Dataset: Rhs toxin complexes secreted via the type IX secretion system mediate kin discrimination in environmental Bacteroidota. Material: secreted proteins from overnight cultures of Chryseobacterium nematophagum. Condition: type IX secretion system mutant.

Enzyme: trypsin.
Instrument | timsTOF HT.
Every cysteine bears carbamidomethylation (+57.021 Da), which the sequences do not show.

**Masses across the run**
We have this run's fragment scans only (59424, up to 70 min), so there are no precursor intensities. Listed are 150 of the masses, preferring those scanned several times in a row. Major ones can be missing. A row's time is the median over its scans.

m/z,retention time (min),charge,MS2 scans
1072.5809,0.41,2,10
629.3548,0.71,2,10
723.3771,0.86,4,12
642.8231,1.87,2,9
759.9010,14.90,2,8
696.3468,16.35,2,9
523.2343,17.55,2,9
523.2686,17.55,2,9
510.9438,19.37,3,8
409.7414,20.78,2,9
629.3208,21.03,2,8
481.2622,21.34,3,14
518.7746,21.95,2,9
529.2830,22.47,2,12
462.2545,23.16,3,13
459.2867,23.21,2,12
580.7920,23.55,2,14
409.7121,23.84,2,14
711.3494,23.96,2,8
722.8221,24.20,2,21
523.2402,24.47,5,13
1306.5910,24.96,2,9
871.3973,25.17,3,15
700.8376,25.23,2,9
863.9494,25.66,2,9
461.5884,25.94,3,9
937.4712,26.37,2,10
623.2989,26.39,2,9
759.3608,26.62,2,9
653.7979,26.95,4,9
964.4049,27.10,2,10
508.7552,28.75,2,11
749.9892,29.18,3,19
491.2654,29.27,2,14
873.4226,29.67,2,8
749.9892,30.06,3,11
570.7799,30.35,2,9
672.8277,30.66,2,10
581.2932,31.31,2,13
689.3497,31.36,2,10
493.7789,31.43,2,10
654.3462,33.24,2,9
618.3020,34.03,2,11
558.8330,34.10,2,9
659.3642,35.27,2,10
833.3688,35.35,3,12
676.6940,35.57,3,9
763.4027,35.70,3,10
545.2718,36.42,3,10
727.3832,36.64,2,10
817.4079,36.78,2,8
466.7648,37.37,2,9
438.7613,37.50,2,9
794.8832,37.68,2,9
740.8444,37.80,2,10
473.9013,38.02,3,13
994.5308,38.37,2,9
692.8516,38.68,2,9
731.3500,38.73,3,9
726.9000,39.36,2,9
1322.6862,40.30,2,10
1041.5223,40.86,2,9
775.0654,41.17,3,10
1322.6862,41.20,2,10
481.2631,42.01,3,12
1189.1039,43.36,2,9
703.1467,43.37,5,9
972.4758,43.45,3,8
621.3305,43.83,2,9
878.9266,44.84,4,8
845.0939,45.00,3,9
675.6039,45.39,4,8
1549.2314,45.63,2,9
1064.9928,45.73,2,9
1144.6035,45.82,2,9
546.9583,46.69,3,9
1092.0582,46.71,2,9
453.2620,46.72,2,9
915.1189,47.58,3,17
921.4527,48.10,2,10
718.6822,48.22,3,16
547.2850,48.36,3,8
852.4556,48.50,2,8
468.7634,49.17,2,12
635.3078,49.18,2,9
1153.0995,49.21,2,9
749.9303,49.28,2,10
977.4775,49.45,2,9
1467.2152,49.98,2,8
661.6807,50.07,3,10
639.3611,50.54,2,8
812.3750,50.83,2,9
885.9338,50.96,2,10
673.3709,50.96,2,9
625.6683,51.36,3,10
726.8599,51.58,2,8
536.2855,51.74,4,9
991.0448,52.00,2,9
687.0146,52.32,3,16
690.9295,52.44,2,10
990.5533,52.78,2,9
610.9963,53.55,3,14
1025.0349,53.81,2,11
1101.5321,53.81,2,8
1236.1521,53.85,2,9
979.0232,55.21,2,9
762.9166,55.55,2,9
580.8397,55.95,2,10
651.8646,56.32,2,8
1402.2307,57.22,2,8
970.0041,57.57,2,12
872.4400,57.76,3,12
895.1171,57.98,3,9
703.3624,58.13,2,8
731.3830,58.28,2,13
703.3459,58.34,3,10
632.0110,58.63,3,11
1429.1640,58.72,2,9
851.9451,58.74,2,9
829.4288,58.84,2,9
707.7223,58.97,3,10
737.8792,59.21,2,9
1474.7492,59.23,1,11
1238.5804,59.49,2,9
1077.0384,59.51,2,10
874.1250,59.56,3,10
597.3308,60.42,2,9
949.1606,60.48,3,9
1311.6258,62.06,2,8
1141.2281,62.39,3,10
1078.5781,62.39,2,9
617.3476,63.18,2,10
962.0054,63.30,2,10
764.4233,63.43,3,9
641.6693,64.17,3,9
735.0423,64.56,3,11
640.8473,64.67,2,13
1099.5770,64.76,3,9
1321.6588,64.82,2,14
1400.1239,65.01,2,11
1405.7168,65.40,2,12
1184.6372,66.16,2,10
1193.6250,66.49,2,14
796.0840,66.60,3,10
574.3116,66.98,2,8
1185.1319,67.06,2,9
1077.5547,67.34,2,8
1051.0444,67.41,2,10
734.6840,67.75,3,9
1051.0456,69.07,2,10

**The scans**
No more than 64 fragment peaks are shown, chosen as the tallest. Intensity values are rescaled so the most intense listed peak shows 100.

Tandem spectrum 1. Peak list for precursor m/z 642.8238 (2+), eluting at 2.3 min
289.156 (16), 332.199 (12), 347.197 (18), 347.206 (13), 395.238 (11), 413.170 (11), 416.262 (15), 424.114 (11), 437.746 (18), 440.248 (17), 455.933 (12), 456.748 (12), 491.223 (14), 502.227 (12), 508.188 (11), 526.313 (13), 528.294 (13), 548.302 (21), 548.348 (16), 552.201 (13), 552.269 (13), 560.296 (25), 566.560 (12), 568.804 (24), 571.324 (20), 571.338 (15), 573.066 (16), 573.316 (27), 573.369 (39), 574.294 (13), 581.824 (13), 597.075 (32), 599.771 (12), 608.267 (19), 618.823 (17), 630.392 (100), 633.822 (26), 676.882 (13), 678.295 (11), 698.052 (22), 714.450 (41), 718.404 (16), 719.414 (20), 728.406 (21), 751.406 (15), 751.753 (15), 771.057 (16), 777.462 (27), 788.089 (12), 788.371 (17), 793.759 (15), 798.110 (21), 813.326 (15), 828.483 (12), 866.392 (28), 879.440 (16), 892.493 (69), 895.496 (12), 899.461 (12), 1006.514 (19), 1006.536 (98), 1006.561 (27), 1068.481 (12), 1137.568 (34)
Fragment matches: 347.206 y3 | 573.369 y5 | 630.392 y6 | 777.462 y7 | 892.493 y8 | 1006.536 y9 | 1137.568 y10 | 508.188 b4 | 437.746 y8-H2O++ | 560.296 y10-H2O++ | 633.822 prec-H2O++
Best hit: FMNDFGLITAR (99%)
From: Bifunctional aconitate hydratase 2/2-methylisocitrate dehydratase (D1632_00965, A0A3M7LES2)

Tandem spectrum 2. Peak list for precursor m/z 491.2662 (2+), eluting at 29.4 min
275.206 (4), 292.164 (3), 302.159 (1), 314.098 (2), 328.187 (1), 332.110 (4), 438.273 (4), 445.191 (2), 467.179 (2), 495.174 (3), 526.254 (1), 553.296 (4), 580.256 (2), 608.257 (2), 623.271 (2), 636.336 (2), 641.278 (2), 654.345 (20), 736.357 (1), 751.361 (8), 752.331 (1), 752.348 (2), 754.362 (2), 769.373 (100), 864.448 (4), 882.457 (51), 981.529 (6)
Fragment matches: 275.206 y2 | 438.273 y3 | 553.296 y4 | 654.345 y5 | 769.373 y6 | 882.457 y7 | 328.187 b3 | 636.336 y5-H2O | 751.361 y6-H2O | 752.348 y6-NH3 | 864.448 y7-H2O | 526.254 b5-H2O | 981.529 prec | 292.164 internal YK | 314.098 internal DTD-H2O | 332.110 internal DTD | 445.191 internal LDTD | 495.174 internal DTDY
Best hit: VLDTDYKK (99%)
From: Beta-lactoglobulin (LGB, P02754, Bos taurus), a common contaminant

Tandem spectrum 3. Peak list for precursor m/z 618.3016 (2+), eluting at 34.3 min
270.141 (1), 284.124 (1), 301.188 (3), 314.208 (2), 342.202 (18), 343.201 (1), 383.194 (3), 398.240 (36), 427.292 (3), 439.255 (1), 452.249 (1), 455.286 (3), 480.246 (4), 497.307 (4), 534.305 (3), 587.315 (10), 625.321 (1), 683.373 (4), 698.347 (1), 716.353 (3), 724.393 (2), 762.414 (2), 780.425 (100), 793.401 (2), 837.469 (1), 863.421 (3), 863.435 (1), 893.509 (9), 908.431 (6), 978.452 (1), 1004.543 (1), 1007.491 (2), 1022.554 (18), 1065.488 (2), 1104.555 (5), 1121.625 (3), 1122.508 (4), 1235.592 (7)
Fragment matches: 587.315 y5 | 716.353 y6 | 863.421 y7 | 978.452 y8 | 1065.488 y9 | 1122.508 y10 | 698.347 y6-H2O | 1235.592 prec
Best hit: IGSDFEPLSDR (90%)
From: PDZ domain-containing protein (D1632_03765, A0A3M7LEG4)

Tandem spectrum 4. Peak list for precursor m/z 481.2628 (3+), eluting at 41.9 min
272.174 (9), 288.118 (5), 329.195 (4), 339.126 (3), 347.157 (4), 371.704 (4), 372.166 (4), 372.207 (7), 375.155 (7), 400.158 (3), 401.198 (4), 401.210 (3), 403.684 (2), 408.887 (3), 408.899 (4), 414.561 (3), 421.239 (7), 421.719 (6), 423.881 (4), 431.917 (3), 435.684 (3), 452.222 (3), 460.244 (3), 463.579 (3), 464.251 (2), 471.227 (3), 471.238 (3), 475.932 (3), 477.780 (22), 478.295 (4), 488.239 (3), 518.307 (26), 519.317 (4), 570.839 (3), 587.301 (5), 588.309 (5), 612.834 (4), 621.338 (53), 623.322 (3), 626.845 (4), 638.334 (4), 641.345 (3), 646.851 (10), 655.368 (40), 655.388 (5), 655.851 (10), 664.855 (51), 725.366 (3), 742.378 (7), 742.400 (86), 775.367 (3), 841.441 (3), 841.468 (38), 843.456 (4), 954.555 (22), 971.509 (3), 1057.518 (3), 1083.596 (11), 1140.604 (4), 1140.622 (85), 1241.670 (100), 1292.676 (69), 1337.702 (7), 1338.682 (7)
Fragment matches: 272.174 y2 | 518.307 y4 | 655.368 y5 | 742.400 y6 | 371.704 y6++ | 841.468 y7 | 421.239 y7++ | 954.555 y8 | 477.780 y8++ | 1083.596 y9 | 1140.622 y10 | 1241.670 y11 | 621.338 y11++ | 414.561 y11+++ | 664.855 y12++ | 488.239 b5 | 638.334 y5-NH3 | 725.366 y6-NH3 | 655.851 y12-H2O++ | 460.244 a5 | 288.118 internal TGE | 372.166 internal SHF | 375.155 internal STGE | 471.238 internal VSHF
Best hit: LSTGELVSHFVPR (99%)
From: Uncharacterized protein (D1632_05035, A0A3M7LFH3)

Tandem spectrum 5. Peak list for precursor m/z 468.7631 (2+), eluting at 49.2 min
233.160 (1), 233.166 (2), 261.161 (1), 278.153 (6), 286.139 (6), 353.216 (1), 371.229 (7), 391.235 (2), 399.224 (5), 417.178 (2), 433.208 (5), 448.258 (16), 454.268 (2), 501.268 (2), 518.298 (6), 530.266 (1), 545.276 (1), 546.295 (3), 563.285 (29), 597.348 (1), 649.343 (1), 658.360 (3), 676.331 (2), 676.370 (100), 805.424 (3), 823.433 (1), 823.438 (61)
Fragment matches: 278.153 y2 | 391.235 y3 | 448.258 y4 | 563.285 y5 | 676.370 y6 | 823.438 y7 | 261.161 b2 | 546.295 b5 | 545.276 y5-H2O | 658.360 y6-H2O | 805.424 y7-H2O | 233.166 a2 | 518.298 a5 | 286.139 internal LDG | 399.224 internal LDGL | 417.178 internal DGLM | 433.208 internal FLDG
Best hit: LFLDGLMK (99%)
From: Dipeptidyl-peptidase (D1632_02590, A0A3M7LFP6)

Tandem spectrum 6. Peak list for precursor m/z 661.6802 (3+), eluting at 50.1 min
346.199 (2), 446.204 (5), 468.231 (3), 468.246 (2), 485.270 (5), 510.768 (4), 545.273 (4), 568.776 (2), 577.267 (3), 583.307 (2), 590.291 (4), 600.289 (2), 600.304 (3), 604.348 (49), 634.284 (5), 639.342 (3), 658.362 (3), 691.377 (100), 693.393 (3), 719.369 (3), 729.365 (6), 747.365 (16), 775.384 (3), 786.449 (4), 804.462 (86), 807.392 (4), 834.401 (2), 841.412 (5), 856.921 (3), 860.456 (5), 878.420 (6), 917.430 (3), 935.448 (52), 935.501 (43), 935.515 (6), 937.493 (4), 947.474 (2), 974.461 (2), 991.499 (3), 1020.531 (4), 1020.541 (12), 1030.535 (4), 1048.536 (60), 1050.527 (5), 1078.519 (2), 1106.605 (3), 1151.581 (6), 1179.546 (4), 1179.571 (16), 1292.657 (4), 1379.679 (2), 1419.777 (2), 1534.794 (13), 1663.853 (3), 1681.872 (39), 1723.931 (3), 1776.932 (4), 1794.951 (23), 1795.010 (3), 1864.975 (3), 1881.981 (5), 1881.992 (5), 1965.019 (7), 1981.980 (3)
Fragment matches: 604.348 y5 | 691.377 y6 | 804.462 y7 | 935.501 y8 | 1419.777 y13 | 1534.794 y14 | 1681.872 y15 | 1794.951 y16 | 1881.981 y17 | 807.392 b7 | 878.420 b8 | 935.448 b9 | 468.231 b9++ | 1048.536 b10 | 1179.571 b11 | 590.291 b11++ | 1292.657 b12 | 1379.679 b13 | 786.449 y7-H2O | 1663.853 y15-H2O | 1776.932 y16-H2O | 1864.975 y17-NH3 | 917.430 b9-H2O | 1030.535 b10-H2O | 1020.541 a10 | 1151.581 a11 | 446.204 internal SPNF
Best hit: TSIFDKDAGIMLSPNFVK (99%)
From: Glyceraldehyde-3-phosphate dehydrogenase (gap, A0A3M7L5I1)

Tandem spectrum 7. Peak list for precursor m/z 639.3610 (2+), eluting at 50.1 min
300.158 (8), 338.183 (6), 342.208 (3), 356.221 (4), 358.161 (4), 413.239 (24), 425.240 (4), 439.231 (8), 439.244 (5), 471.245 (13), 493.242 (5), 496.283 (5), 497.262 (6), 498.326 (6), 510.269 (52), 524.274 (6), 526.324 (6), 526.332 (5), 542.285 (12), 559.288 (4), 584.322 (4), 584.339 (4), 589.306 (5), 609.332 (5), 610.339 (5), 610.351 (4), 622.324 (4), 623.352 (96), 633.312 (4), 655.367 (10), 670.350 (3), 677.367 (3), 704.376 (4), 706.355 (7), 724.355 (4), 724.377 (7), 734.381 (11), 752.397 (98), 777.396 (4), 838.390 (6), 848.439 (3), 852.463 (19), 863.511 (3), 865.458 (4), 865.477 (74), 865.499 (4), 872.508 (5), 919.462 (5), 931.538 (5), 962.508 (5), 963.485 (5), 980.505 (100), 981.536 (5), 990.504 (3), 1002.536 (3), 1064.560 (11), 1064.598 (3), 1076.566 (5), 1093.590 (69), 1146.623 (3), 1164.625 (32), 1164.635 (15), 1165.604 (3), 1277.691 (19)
Fragment matches: 338.183 y2 | 439.231 y3 | 510.269 y4 | 623.352 y5 | 752.397 y6 | 865.477 y7 | 980.505 y8 | 1093.590 y9 | 1164.625 y10 | 413.239 b4 | 526.324 b5 | 655.367 b6 | 493.242 y4-NH3 | 734.381 y6-H2O | 963.485 y8-NH3 | 1076.566 y9-NH3 | 1146.623 y10-H2O | 498.326 a5 | 300.158 internal ALD | 356.221 internal LEI | 358.161 internal DLE | 471.245 internal LDLE
Best hit: LALDLEIATYR (50%); or LALDIEIATYR (50%)
From: Keratin, type II cytoskeletal 1 (KRT1, P04264, Homo sapiens) (or a close relative), a common contaminant

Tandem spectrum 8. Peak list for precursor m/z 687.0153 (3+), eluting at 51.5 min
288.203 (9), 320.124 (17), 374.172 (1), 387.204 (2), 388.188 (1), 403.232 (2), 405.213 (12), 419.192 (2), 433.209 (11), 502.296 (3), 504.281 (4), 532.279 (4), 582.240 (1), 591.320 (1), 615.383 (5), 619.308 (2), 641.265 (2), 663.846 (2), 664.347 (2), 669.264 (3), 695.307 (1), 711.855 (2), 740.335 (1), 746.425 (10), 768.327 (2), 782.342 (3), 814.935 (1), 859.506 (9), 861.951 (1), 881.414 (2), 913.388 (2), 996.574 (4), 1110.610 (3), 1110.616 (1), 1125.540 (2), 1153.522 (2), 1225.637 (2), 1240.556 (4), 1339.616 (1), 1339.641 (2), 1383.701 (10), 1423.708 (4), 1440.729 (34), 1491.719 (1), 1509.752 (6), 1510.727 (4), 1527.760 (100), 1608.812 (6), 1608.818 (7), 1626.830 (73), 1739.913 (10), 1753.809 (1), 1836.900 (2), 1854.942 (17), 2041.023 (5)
Fragment matches: 288.203 y2 | 403.232 y3 | 502.296 y4 | 615.383 y5 | 746.425 y6 | 859.506 y7 | 996.574 y8 | 1110.610 y9 | 1225.637 y10 | 663.846 y11++ | 1383.701 y12 | 1440.729 y13 | 1527.760 y14 | 1626.830 y15 | 1739.913 y16 | 1854.942 y17 | 320.124 b3 | 433.209 b4 | 532.279 b5 | 619.308 b6 | 1423.708 y13-NH3 | 1509.752 y14-H2O | 1510.727 y14-NH3 | 1608.818 y15-H2O | 861.951 y16-NH3++ | 1753.809 b17-H2O | 405.213 a4 | 504.281 a5 | 664.347 y11++ M+1
Best hit: GFDIVSGGTDNHLMLVDLR (99%)
From: Serine hydroxymethyltransferase (glyA, A0A3M7LB75)

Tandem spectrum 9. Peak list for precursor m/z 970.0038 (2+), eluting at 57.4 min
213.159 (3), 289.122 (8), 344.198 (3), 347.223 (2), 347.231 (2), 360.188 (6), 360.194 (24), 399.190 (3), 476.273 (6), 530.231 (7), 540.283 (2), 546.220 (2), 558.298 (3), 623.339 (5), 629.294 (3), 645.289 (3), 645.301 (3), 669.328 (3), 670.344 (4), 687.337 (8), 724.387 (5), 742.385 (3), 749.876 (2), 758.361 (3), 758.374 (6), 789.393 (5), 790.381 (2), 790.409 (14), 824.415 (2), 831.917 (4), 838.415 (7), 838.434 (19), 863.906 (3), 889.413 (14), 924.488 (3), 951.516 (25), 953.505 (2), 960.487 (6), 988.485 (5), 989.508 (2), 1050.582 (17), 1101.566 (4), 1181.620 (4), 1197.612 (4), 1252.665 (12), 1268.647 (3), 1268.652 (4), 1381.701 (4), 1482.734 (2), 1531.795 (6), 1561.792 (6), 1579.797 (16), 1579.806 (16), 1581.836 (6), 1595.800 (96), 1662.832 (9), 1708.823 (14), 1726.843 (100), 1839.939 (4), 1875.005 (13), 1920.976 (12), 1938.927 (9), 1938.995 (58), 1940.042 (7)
Fragment matches: 347.231 y3 | 476.273 y4 | 623.339 y5 | 724.387 y6 | 838.434 y7 | 951.516 y8 | 1050.582 y9 | 1181.620 y10 | 1252.665 y11 | 1381.701 y12 | 1482.734 y13 | 1579.806 y14 | 790.409 y14++ | 1726.843 y15 | 1839.939 y16 | 213.159 b2 | 360.194 b3 | 558.298 b5 | 687.337 b6 | 758.374 b7 | 889.413 b8 | 988.485 b9 | 1101.566 b10 | 1561.792 y14-H2O | 1662.832 y15-CH4SO | 1708.823 y15-H2O | 540.283 b5-H2O | 669.328 b6-H2O | 924.488 b9-CH4SO | 1197.612 b11-H2O | 960.487 a9 | 1938.995 prec | 344.198 internal MVL | 399.190 internal PTEA | 530.231 internal PTEAM | 629.294 internal PTEAMV
Best hit: VIM(ox)PTEAMVLNTFESIK (99%)
From: Insulinase family protein (D1632_06190, A0A3M7L9I9)

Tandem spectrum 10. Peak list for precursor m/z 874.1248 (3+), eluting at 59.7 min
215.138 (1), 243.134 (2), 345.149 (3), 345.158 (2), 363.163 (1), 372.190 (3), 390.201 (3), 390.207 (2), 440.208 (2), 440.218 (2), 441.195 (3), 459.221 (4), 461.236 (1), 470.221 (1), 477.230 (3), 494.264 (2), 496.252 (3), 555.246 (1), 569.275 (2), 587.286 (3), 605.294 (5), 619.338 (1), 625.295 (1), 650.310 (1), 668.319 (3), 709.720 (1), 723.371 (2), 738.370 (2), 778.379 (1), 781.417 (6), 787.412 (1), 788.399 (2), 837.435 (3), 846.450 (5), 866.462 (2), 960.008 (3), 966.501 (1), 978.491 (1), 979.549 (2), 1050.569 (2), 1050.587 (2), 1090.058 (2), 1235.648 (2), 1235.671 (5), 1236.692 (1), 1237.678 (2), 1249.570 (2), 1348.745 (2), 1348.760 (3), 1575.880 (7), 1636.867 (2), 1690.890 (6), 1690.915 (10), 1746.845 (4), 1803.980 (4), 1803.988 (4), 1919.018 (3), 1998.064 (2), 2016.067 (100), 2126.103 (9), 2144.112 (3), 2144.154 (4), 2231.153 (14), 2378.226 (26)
Fragment matches: 738.370 y6 | 866.462 y7 | 979.549 y8 | 1050.587 y9 | 1235.671 y12 | 1348.745 y13 | 1575.880 y16 | 1690.890 y17 | 1803.988 y18 | 1919.018 y19 | 960.008 y19++ | 2016.067 y20 | 2144.112 y21 | 2231.153 y22 | 2378.226 y23 | 243.134 b2 | 390.201 b3 | 477.230 b4 | 605.294 b5 | 837.435 y17-NH3++ | 1998.064 y20-H2O | 2126.103 y21-H2O | 372.190 b3-H2O | 459.221 b4-H2O | 587.286 b5-H2O | 215.138 a2 | 441.195 internal PDID
Best hit: EIFSQPDIDGGLIGGAALKLEDFSK (99%)
From: Triosephosphate isomerase (tpiA, A0A3M7L7U7)

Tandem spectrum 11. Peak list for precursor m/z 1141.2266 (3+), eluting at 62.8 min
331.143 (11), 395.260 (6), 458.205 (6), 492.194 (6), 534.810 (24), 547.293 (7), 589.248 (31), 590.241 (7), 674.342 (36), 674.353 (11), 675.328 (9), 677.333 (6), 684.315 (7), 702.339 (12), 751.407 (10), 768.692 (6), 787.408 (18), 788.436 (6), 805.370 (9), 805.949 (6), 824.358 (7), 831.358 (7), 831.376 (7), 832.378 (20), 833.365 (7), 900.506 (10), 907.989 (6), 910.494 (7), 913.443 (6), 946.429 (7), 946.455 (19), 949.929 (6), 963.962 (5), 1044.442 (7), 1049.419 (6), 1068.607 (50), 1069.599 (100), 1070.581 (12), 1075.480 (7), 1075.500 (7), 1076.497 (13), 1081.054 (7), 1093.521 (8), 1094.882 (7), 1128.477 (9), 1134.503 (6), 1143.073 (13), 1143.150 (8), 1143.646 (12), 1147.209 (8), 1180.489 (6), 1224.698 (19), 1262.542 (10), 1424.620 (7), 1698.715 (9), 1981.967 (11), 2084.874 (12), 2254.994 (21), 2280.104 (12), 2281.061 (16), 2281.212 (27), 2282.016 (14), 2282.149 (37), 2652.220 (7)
Fragment matches: 674.342 y7 | 900.506 y9 | 1068.607 y11 | 534.810 y11++ | 1224.698 y13 | 805.949 y16++ | 1081.054 y21++ | 589.248 b5 | 702.339 b6 | 833.365 b7 | 946.455 b8 | 1075.500 b9 | 1424.620 b12 | 2084.874 b18 | 2254.994 b20 | 684.315 b6-H2O | 331.143 internal CLG | 458.205 internal IPCS | 492.194 internal CSLM
Best hit: MIPCSLMLEGEYGQSDICLGVPAIIGANGVEK (90%)
From: Malate dehydrogenase (D1631_07460, A0A3M7LBH1)

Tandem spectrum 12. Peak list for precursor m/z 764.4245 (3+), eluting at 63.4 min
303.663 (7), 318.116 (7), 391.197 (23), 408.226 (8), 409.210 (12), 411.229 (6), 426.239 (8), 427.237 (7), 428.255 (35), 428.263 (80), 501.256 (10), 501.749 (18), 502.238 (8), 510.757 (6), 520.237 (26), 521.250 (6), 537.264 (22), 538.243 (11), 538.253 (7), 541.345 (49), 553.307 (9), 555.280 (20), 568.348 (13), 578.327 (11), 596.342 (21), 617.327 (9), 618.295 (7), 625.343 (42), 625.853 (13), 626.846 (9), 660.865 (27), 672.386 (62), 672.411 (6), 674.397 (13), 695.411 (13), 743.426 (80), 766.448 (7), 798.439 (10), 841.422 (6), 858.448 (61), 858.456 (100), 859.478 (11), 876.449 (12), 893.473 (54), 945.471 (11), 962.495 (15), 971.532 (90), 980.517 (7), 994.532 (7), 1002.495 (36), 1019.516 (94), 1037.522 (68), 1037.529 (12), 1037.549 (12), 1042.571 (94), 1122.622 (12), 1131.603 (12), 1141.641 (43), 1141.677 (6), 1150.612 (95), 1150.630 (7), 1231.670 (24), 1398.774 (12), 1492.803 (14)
Fragment matches: 428.263 y4 | 541.345 y5 | 672.386 y6 | 743.426 y7 | 858.448 y8 | 971.532 y9 | 1042.571 y10 | 1141.641 y11 | 1398.774 y14 | 426.239 b4 | 555.280 b5 | 893.473 b8 | 980.517 b9 | 1037.529 b10 | 1150.612 b11 | 411.229 y4-NH3 | 841.422 y8-NH3 | 408.226 b4-H2O | 409.210 b4-NH3 | 537.264 b5-H2O | 538.253 b5-NH3 | 876.449 b8-NH3 | 962.495 b9-H2O | 1019.516 b10-H2O | 1231.670 b12-H2O | 1122.622 a11 | 596.342 internal PLQSGI
Best hit: QPVTEPLQSGIVAIDAMIPVGR (99%)
From: ATP synthase subunit alpha (atpA, A0A3M7L6V7)

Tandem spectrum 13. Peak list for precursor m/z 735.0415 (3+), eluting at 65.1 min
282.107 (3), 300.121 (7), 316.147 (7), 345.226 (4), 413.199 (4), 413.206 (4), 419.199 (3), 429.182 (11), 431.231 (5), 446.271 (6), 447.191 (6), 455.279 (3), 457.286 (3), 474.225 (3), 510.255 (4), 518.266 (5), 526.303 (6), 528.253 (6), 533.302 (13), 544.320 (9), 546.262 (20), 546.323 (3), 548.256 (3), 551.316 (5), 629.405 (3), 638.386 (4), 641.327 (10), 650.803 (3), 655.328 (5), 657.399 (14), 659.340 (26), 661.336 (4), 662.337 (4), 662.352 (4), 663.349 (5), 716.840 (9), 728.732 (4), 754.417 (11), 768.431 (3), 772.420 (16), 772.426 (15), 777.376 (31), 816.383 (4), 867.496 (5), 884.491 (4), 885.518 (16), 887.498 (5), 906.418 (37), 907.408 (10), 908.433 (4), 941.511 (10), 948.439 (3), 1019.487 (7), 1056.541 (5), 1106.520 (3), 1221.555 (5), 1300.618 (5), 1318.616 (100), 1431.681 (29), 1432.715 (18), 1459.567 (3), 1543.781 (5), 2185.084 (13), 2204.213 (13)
Fragment matches: 551.316 y5 | 884.491 y8 | 941.511 y9 | 1056.541 y10 | 816.383 b8 | 474.225 b9++ | 908.433 b17++ | 907.408 y18-NH3++ | 345.226 a3
Best hit: IMKGEADAMSLDGGYLYIAGK (90%)
From: Serotransferrin (TF, Q29443, Bos taurus), a common contaminant

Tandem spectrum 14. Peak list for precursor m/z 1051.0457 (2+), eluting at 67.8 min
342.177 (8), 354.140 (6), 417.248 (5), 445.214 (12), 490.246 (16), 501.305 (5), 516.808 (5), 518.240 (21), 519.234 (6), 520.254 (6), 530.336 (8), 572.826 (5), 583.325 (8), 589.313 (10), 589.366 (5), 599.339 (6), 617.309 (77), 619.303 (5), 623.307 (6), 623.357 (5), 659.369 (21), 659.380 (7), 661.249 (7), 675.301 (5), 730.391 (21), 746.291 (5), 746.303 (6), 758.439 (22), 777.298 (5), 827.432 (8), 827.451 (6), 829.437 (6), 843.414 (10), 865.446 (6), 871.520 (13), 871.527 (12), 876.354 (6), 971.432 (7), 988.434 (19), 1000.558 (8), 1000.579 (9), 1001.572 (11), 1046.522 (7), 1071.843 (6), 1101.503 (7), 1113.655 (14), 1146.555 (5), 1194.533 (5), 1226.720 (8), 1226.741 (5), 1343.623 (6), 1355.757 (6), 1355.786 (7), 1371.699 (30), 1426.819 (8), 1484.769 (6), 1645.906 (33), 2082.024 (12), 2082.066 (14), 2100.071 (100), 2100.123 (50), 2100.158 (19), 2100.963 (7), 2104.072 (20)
Fragment matches: 417.248 y3 | 530.336 y4 | 659.369 y5 | 758.439 y6 | 871.527 y7 | 1000.558 y8 | 1113.655 y9 | 1226.741 y10 | 1355.786 y11 | 1426.819 y12 | 445.214 b4 | 746.303 b7 | 988.434 b9 | 1101.503 b10 | 1343.623 b12
Best hit: VDMVDDAELLELVELELR (99%)
From: Elongation factor Tu (tuf, A0A3M7L765)

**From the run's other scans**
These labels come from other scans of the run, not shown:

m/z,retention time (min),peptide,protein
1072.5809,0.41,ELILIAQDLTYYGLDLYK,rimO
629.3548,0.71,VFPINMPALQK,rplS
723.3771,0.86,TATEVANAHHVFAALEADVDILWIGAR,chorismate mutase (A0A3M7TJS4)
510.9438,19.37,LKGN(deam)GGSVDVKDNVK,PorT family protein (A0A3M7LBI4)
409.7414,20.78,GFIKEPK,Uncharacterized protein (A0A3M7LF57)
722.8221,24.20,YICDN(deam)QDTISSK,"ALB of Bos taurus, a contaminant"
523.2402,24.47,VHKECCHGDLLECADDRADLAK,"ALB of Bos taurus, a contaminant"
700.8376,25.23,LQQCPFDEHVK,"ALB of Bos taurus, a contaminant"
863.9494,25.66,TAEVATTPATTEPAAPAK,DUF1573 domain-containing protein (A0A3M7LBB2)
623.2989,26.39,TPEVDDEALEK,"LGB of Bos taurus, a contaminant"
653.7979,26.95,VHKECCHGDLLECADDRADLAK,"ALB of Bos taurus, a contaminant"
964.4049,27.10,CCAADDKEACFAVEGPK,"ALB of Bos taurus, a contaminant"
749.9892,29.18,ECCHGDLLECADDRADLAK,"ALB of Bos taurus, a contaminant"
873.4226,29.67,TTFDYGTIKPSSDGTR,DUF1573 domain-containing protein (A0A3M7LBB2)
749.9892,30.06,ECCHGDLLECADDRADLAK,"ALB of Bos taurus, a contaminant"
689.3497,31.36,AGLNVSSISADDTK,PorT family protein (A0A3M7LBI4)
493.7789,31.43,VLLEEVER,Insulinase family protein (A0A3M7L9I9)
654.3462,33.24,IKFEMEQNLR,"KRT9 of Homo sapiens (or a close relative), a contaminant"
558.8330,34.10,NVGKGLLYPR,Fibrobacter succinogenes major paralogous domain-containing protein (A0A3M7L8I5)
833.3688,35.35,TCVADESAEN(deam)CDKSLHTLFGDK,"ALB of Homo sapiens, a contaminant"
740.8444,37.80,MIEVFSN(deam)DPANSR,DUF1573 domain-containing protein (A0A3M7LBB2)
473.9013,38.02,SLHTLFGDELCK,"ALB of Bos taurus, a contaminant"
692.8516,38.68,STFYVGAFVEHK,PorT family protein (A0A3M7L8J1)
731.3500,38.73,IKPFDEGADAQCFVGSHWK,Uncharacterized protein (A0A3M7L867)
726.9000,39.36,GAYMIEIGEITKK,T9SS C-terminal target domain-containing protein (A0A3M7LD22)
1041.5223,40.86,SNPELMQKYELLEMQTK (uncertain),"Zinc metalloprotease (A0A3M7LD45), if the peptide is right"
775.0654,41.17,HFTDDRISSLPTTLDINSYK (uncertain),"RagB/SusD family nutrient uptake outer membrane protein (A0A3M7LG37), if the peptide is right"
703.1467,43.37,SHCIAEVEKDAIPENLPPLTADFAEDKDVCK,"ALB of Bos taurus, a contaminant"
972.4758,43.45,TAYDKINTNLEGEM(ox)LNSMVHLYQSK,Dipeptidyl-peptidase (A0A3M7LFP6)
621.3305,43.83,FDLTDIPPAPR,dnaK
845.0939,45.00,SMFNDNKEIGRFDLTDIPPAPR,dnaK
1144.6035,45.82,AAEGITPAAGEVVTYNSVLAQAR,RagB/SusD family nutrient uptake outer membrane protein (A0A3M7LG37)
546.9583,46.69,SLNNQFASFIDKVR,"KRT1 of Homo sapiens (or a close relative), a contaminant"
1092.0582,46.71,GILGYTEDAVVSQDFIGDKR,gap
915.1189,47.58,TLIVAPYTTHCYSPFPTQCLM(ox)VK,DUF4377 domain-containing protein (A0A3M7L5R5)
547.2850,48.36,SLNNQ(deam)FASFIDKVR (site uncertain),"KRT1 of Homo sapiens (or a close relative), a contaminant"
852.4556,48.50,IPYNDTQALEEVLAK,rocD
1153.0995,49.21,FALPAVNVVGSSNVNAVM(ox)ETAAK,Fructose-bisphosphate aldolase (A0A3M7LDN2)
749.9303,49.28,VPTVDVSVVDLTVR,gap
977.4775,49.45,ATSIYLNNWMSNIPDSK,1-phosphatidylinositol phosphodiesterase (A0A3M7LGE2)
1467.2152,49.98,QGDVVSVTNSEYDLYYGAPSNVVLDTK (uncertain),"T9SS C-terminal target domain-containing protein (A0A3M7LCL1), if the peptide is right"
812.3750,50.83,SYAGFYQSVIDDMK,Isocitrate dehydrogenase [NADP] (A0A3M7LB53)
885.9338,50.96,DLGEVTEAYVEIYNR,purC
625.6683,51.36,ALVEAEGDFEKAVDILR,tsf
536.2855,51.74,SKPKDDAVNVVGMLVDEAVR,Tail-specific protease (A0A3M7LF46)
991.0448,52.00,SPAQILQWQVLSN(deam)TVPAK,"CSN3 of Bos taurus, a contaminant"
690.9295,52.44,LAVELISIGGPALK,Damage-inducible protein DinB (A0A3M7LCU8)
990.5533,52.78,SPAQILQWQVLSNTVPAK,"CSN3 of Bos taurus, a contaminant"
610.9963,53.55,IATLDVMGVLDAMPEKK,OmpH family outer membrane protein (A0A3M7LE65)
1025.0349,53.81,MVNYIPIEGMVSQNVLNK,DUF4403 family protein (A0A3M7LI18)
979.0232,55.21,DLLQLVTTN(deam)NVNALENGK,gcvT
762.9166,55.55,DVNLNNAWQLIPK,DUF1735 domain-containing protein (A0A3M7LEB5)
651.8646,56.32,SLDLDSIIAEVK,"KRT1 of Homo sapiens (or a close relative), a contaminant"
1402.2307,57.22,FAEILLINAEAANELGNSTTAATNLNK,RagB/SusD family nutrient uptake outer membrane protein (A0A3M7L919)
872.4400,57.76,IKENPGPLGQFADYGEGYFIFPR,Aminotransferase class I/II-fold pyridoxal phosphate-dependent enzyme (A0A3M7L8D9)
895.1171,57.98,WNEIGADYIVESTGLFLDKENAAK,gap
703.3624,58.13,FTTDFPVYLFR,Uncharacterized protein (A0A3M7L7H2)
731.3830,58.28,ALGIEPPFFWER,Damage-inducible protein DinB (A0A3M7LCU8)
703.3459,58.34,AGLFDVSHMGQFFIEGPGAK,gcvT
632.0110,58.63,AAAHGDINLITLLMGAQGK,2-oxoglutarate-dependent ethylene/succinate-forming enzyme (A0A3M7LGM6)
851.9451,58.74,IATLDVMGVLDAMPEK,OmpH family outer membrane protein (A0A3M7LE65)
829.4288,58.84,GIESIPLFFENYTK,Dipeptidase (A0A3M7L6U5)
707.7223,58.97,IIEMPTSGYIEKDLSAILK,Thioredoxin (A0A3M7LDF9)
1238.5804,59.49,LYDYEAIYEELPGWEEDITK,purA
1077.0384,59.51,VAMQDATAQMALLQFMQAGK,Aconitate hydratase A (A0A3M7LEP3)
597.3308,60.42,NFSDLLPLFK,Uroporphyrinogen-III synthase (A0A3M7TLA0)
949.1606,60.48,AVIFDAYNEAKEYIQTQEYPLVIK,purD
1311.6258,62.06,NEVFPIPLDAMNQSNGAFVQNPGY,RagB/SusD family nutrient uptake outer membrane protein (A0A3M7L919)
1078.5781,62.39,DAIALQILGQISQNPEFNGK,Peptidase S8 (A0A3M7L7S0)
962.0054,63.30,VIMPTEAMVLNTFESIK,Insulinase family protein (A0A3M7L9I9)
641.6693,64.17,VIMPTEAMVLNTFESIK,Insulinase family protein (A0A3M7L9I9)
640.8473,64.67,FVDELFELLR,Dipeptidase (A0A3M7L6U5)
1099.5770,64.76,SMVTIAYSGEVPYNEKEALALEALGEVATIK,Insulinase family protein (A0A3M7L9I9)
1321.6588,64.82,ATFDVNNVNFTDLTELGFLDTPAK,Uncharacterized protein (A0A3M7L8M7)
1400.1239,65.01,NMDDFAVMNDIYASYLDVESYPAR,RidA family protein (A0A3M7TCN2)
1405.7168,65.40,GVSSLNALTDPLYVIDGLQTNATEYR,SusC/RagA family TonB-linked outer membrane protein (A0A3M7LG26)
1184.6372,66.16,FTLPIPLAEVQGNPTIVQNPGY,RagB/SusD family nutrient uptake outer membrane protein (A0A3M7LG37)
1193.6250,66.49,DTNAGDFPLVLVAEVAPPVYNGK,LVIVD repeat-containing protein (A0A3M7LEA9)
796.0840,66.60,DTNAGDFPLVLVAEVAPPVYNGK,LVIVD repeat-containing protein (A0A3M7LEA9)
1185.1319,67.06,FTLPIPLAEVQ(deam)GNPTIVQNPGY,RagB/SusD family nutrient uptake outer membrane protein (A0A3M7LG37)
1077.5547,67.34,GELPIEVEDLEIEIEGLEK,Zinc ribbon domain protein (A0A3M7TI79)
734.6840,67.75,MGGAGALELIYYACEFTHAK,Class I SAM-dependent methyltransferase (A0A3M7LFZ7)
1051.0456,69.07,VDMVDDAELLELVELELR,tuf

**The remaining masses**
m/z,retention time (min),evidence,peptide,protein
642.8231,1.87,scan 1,FMNDFGLITAR,Bifunctional aconitate hydratase 2/2-methylisocitrate dehydratase (A0A3M7LES2)
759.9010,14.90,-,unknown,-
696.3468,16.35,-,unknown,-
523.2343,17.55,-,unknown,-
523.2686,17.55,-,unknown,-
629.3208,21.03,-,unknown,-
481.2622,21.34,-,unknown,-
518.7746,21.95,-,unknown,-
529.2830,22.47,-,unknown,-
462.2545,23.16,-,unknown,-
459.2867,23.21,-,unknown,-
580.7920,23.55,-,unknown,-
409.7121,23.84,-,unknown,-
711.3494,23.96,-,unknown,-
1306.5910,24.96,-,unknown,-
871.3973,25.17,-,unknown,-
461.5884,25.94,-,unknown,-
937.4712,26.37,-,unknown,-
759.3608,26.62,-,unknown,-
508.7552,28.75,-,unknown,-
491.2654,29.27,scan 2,VLDTDYKK,"LGB of Bos taurus, a contaminant"
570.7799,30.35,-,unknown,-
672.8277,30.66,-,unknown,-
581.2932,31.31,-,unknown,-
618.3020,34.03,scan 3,IGSDFEPLSDR,PDZ domain-containing protein (A0A3M7LEG4)
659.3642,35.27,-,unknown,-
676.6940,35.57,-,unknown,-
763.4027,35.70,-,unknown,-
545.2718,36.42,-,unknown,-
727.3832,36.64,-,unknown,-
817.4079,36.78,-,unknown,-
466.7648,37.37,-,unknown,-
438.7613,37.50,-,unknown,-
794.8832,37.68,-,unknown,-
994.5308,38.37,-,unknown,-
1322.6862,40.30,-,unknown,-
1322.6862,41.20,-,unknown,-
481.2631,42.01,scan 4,LSTGELVSHFVPR,Uncharacterized protein (A0A3M7LFH3)
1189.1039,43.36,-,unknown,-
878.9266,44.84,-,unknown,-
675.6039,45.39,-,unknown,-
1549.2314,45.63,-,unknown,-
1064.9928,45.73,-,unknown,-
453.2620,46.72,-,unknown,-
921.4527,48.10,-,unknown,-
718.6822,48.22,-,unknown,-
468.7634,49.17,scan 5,LFLDGLMK,Dipeptidyl-peptidase (A0A3M7LFP6)
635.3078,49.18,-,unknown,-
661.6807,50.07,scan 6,TSIFDKDAGIMLSPNFVK,gap
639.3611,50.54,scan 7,LALDLEIATYR (I or L uncertain),"KRT1 of Homo sapiens (or a close relative), a contaminant"
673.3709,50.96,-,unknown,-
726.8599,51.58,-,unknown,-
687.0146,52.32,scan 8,GFDIVSGGTDNHLMLVDLR,glyA
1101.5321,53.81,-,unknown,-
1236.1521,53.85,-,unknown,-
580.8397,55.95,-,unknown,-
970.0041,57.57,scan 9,VIM(ox)PTEAMVLNTFESIK,Insulinase family protein (A0A3M7L9I9)
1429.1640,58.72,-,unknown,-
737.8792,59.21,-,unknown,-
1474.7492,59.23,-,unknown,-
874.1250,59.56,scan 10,EIFSQPDIDGGLIGGAALKLEDFSK,tpiA
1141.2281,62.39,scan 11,MIPCSLMLEGEYGQSDICLGVPAIIGANGVEK,Malate dehydrogenase (A0A3M7LBH1)
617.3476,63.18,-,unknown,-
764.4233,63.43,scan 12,QPVTEPLQSGIVAIDAMIPVGR,atpA
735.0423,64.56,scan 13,IMKGEADAMSLDGGYLYIAGK,"TF of Bos taurus, a contaminant"
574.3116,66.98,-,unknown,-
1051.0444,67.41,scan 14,VDMVDDAELLELVELELR,tuf

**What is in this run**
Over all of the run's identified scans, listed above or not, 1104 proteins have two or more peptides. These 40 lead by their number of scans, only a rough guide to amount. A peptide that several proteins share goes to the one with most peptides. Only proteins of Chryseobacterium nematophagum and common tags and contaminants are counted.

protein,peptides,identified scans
"Elongation factor Tu (tuf, A0A3M7L765)",45,1675
"Albumin (ALB, P02769, Bos taurus), a common contaminant",111,985
"DUF1573 domain-containing protein (D1632_06425, A0A3M7LBB2)",46,649
"Keratin, type I cytoskeletal 10 (KRT10, P13645, Homo sapiens), a common contaminant",53,453
"DUF4377 domain-containing protein (D1632_09285, A0A3M7LDV6)",30,445
"LVIVD repeat-containing protein (D1632_05215, A0A3M7LEA9)",24,438
"Elongation factor G (fusA, A0A3M7LG00)",78,429
"PorT family protein (D1632_11095, A0A3M7LBI4)",30,408
"Keratin, type II cytoskeletal 1 (KRT1, P04264, Homo sapiens), a common contaminant",66,396
"Chaperone protein DnaK (dnaK, A0A3M7LBM4)",71,374
"Glyceraldehyde-3-phosphate dehydrogenase (gap, A0A3M7L5I1)",24,323
"Keratin, type I cytoskeletal 9 (KRT9, P35527, Homo sapiens), a common contaminant",38,316
"Outer membrane lipoprotein carrier protein LolA (D1632_06185, A0A3M7LCP9)",47,301
"Serine hydroxymethyltransferase (glyA, A0A3M7LB75)",25,292
"Uncharacterized protein (D1632_11715, A0A3M7L8K2)",49,270
"Insulinase family protein (D1632_06190, A0A3M7L9I9)",59,257
"Antithrombin-III (SERPINC1, P41361, Bos taurus), a common contaminant",25,251
"Elongation factor Ts (tsf, A0A3M7L7Q4)",36,241
"1-phosphatidylinositol phosphodiesterase (D1632_04085, A0A3M7LGE2)",34,229
"Dipeptidyl-peptidase (D1632_02590, A0A3M7LFP6)",52,226
"Isocitrate dehydrogenase [NADP] (D1632_09180, A0A3M7LB53)",54,217
"Tetratricopeptide repeat protein (D1632_17585, A0A3M7L824)",55,212
"Fructose-bisphosphate aldolase (D1632_02470, A0A3M7LDN2)",27,212
"Small ribosomal subunit protein bS1 (D1631_12990, A0A3M7L991)",61,199
"Acyl carrier protein (acpP, A0A3M7TKA1)",2,174
"Peptidase S8 (D1632_14605, A0A3M7L7S0)",37,172
"Glutamine--fructose-6-phosphate aminotransferase [isomerizing] (glmS, A0A3M7L8C3)",29,171
"OmpH family outer membrane protein (D1631_04805, A0A3M7LE65)",26,170
"DUF4377 domain-containing protein (D1632_13640, A0A3M7LC77)",9,169
"DUF4377 domain-containing protein (D1632_17330, A0A3M7L5R5)",13,168
"Malate dehydrogenase (D1631_07460, A0A3M7LBH1)",18,167
"peptidylprolyl isomerase (D1632_09790, A0A3M7LFE4)",47,157
"Keratin, type II cytoskeletal 2 epidermal (KRT2, P35908, Homo sapiens), a common contaminant",51,153
"Alpha-S1-casein (CSN1S1, P02662, Bos taurus), a common contaminant",18,151
"Aconitate hydratase A (D1632_00970, A0A3M7LEP3)",44,150
"4-hydroxyphenylpyruvate dioxygenase (hppD, A0A3M7LBI0)",36,147
"Uncharacterized protein (D1632_12990, A0A3M7L968)",19,144
"M13 family peptidase (D1632_14295, A0A3M7L7M8)",47,143
"Biotin carboxylase (accC, A0A3M7L812)",33,141
"RNA-binding protein (D1631_10345, A0A3M7TI25)",21,140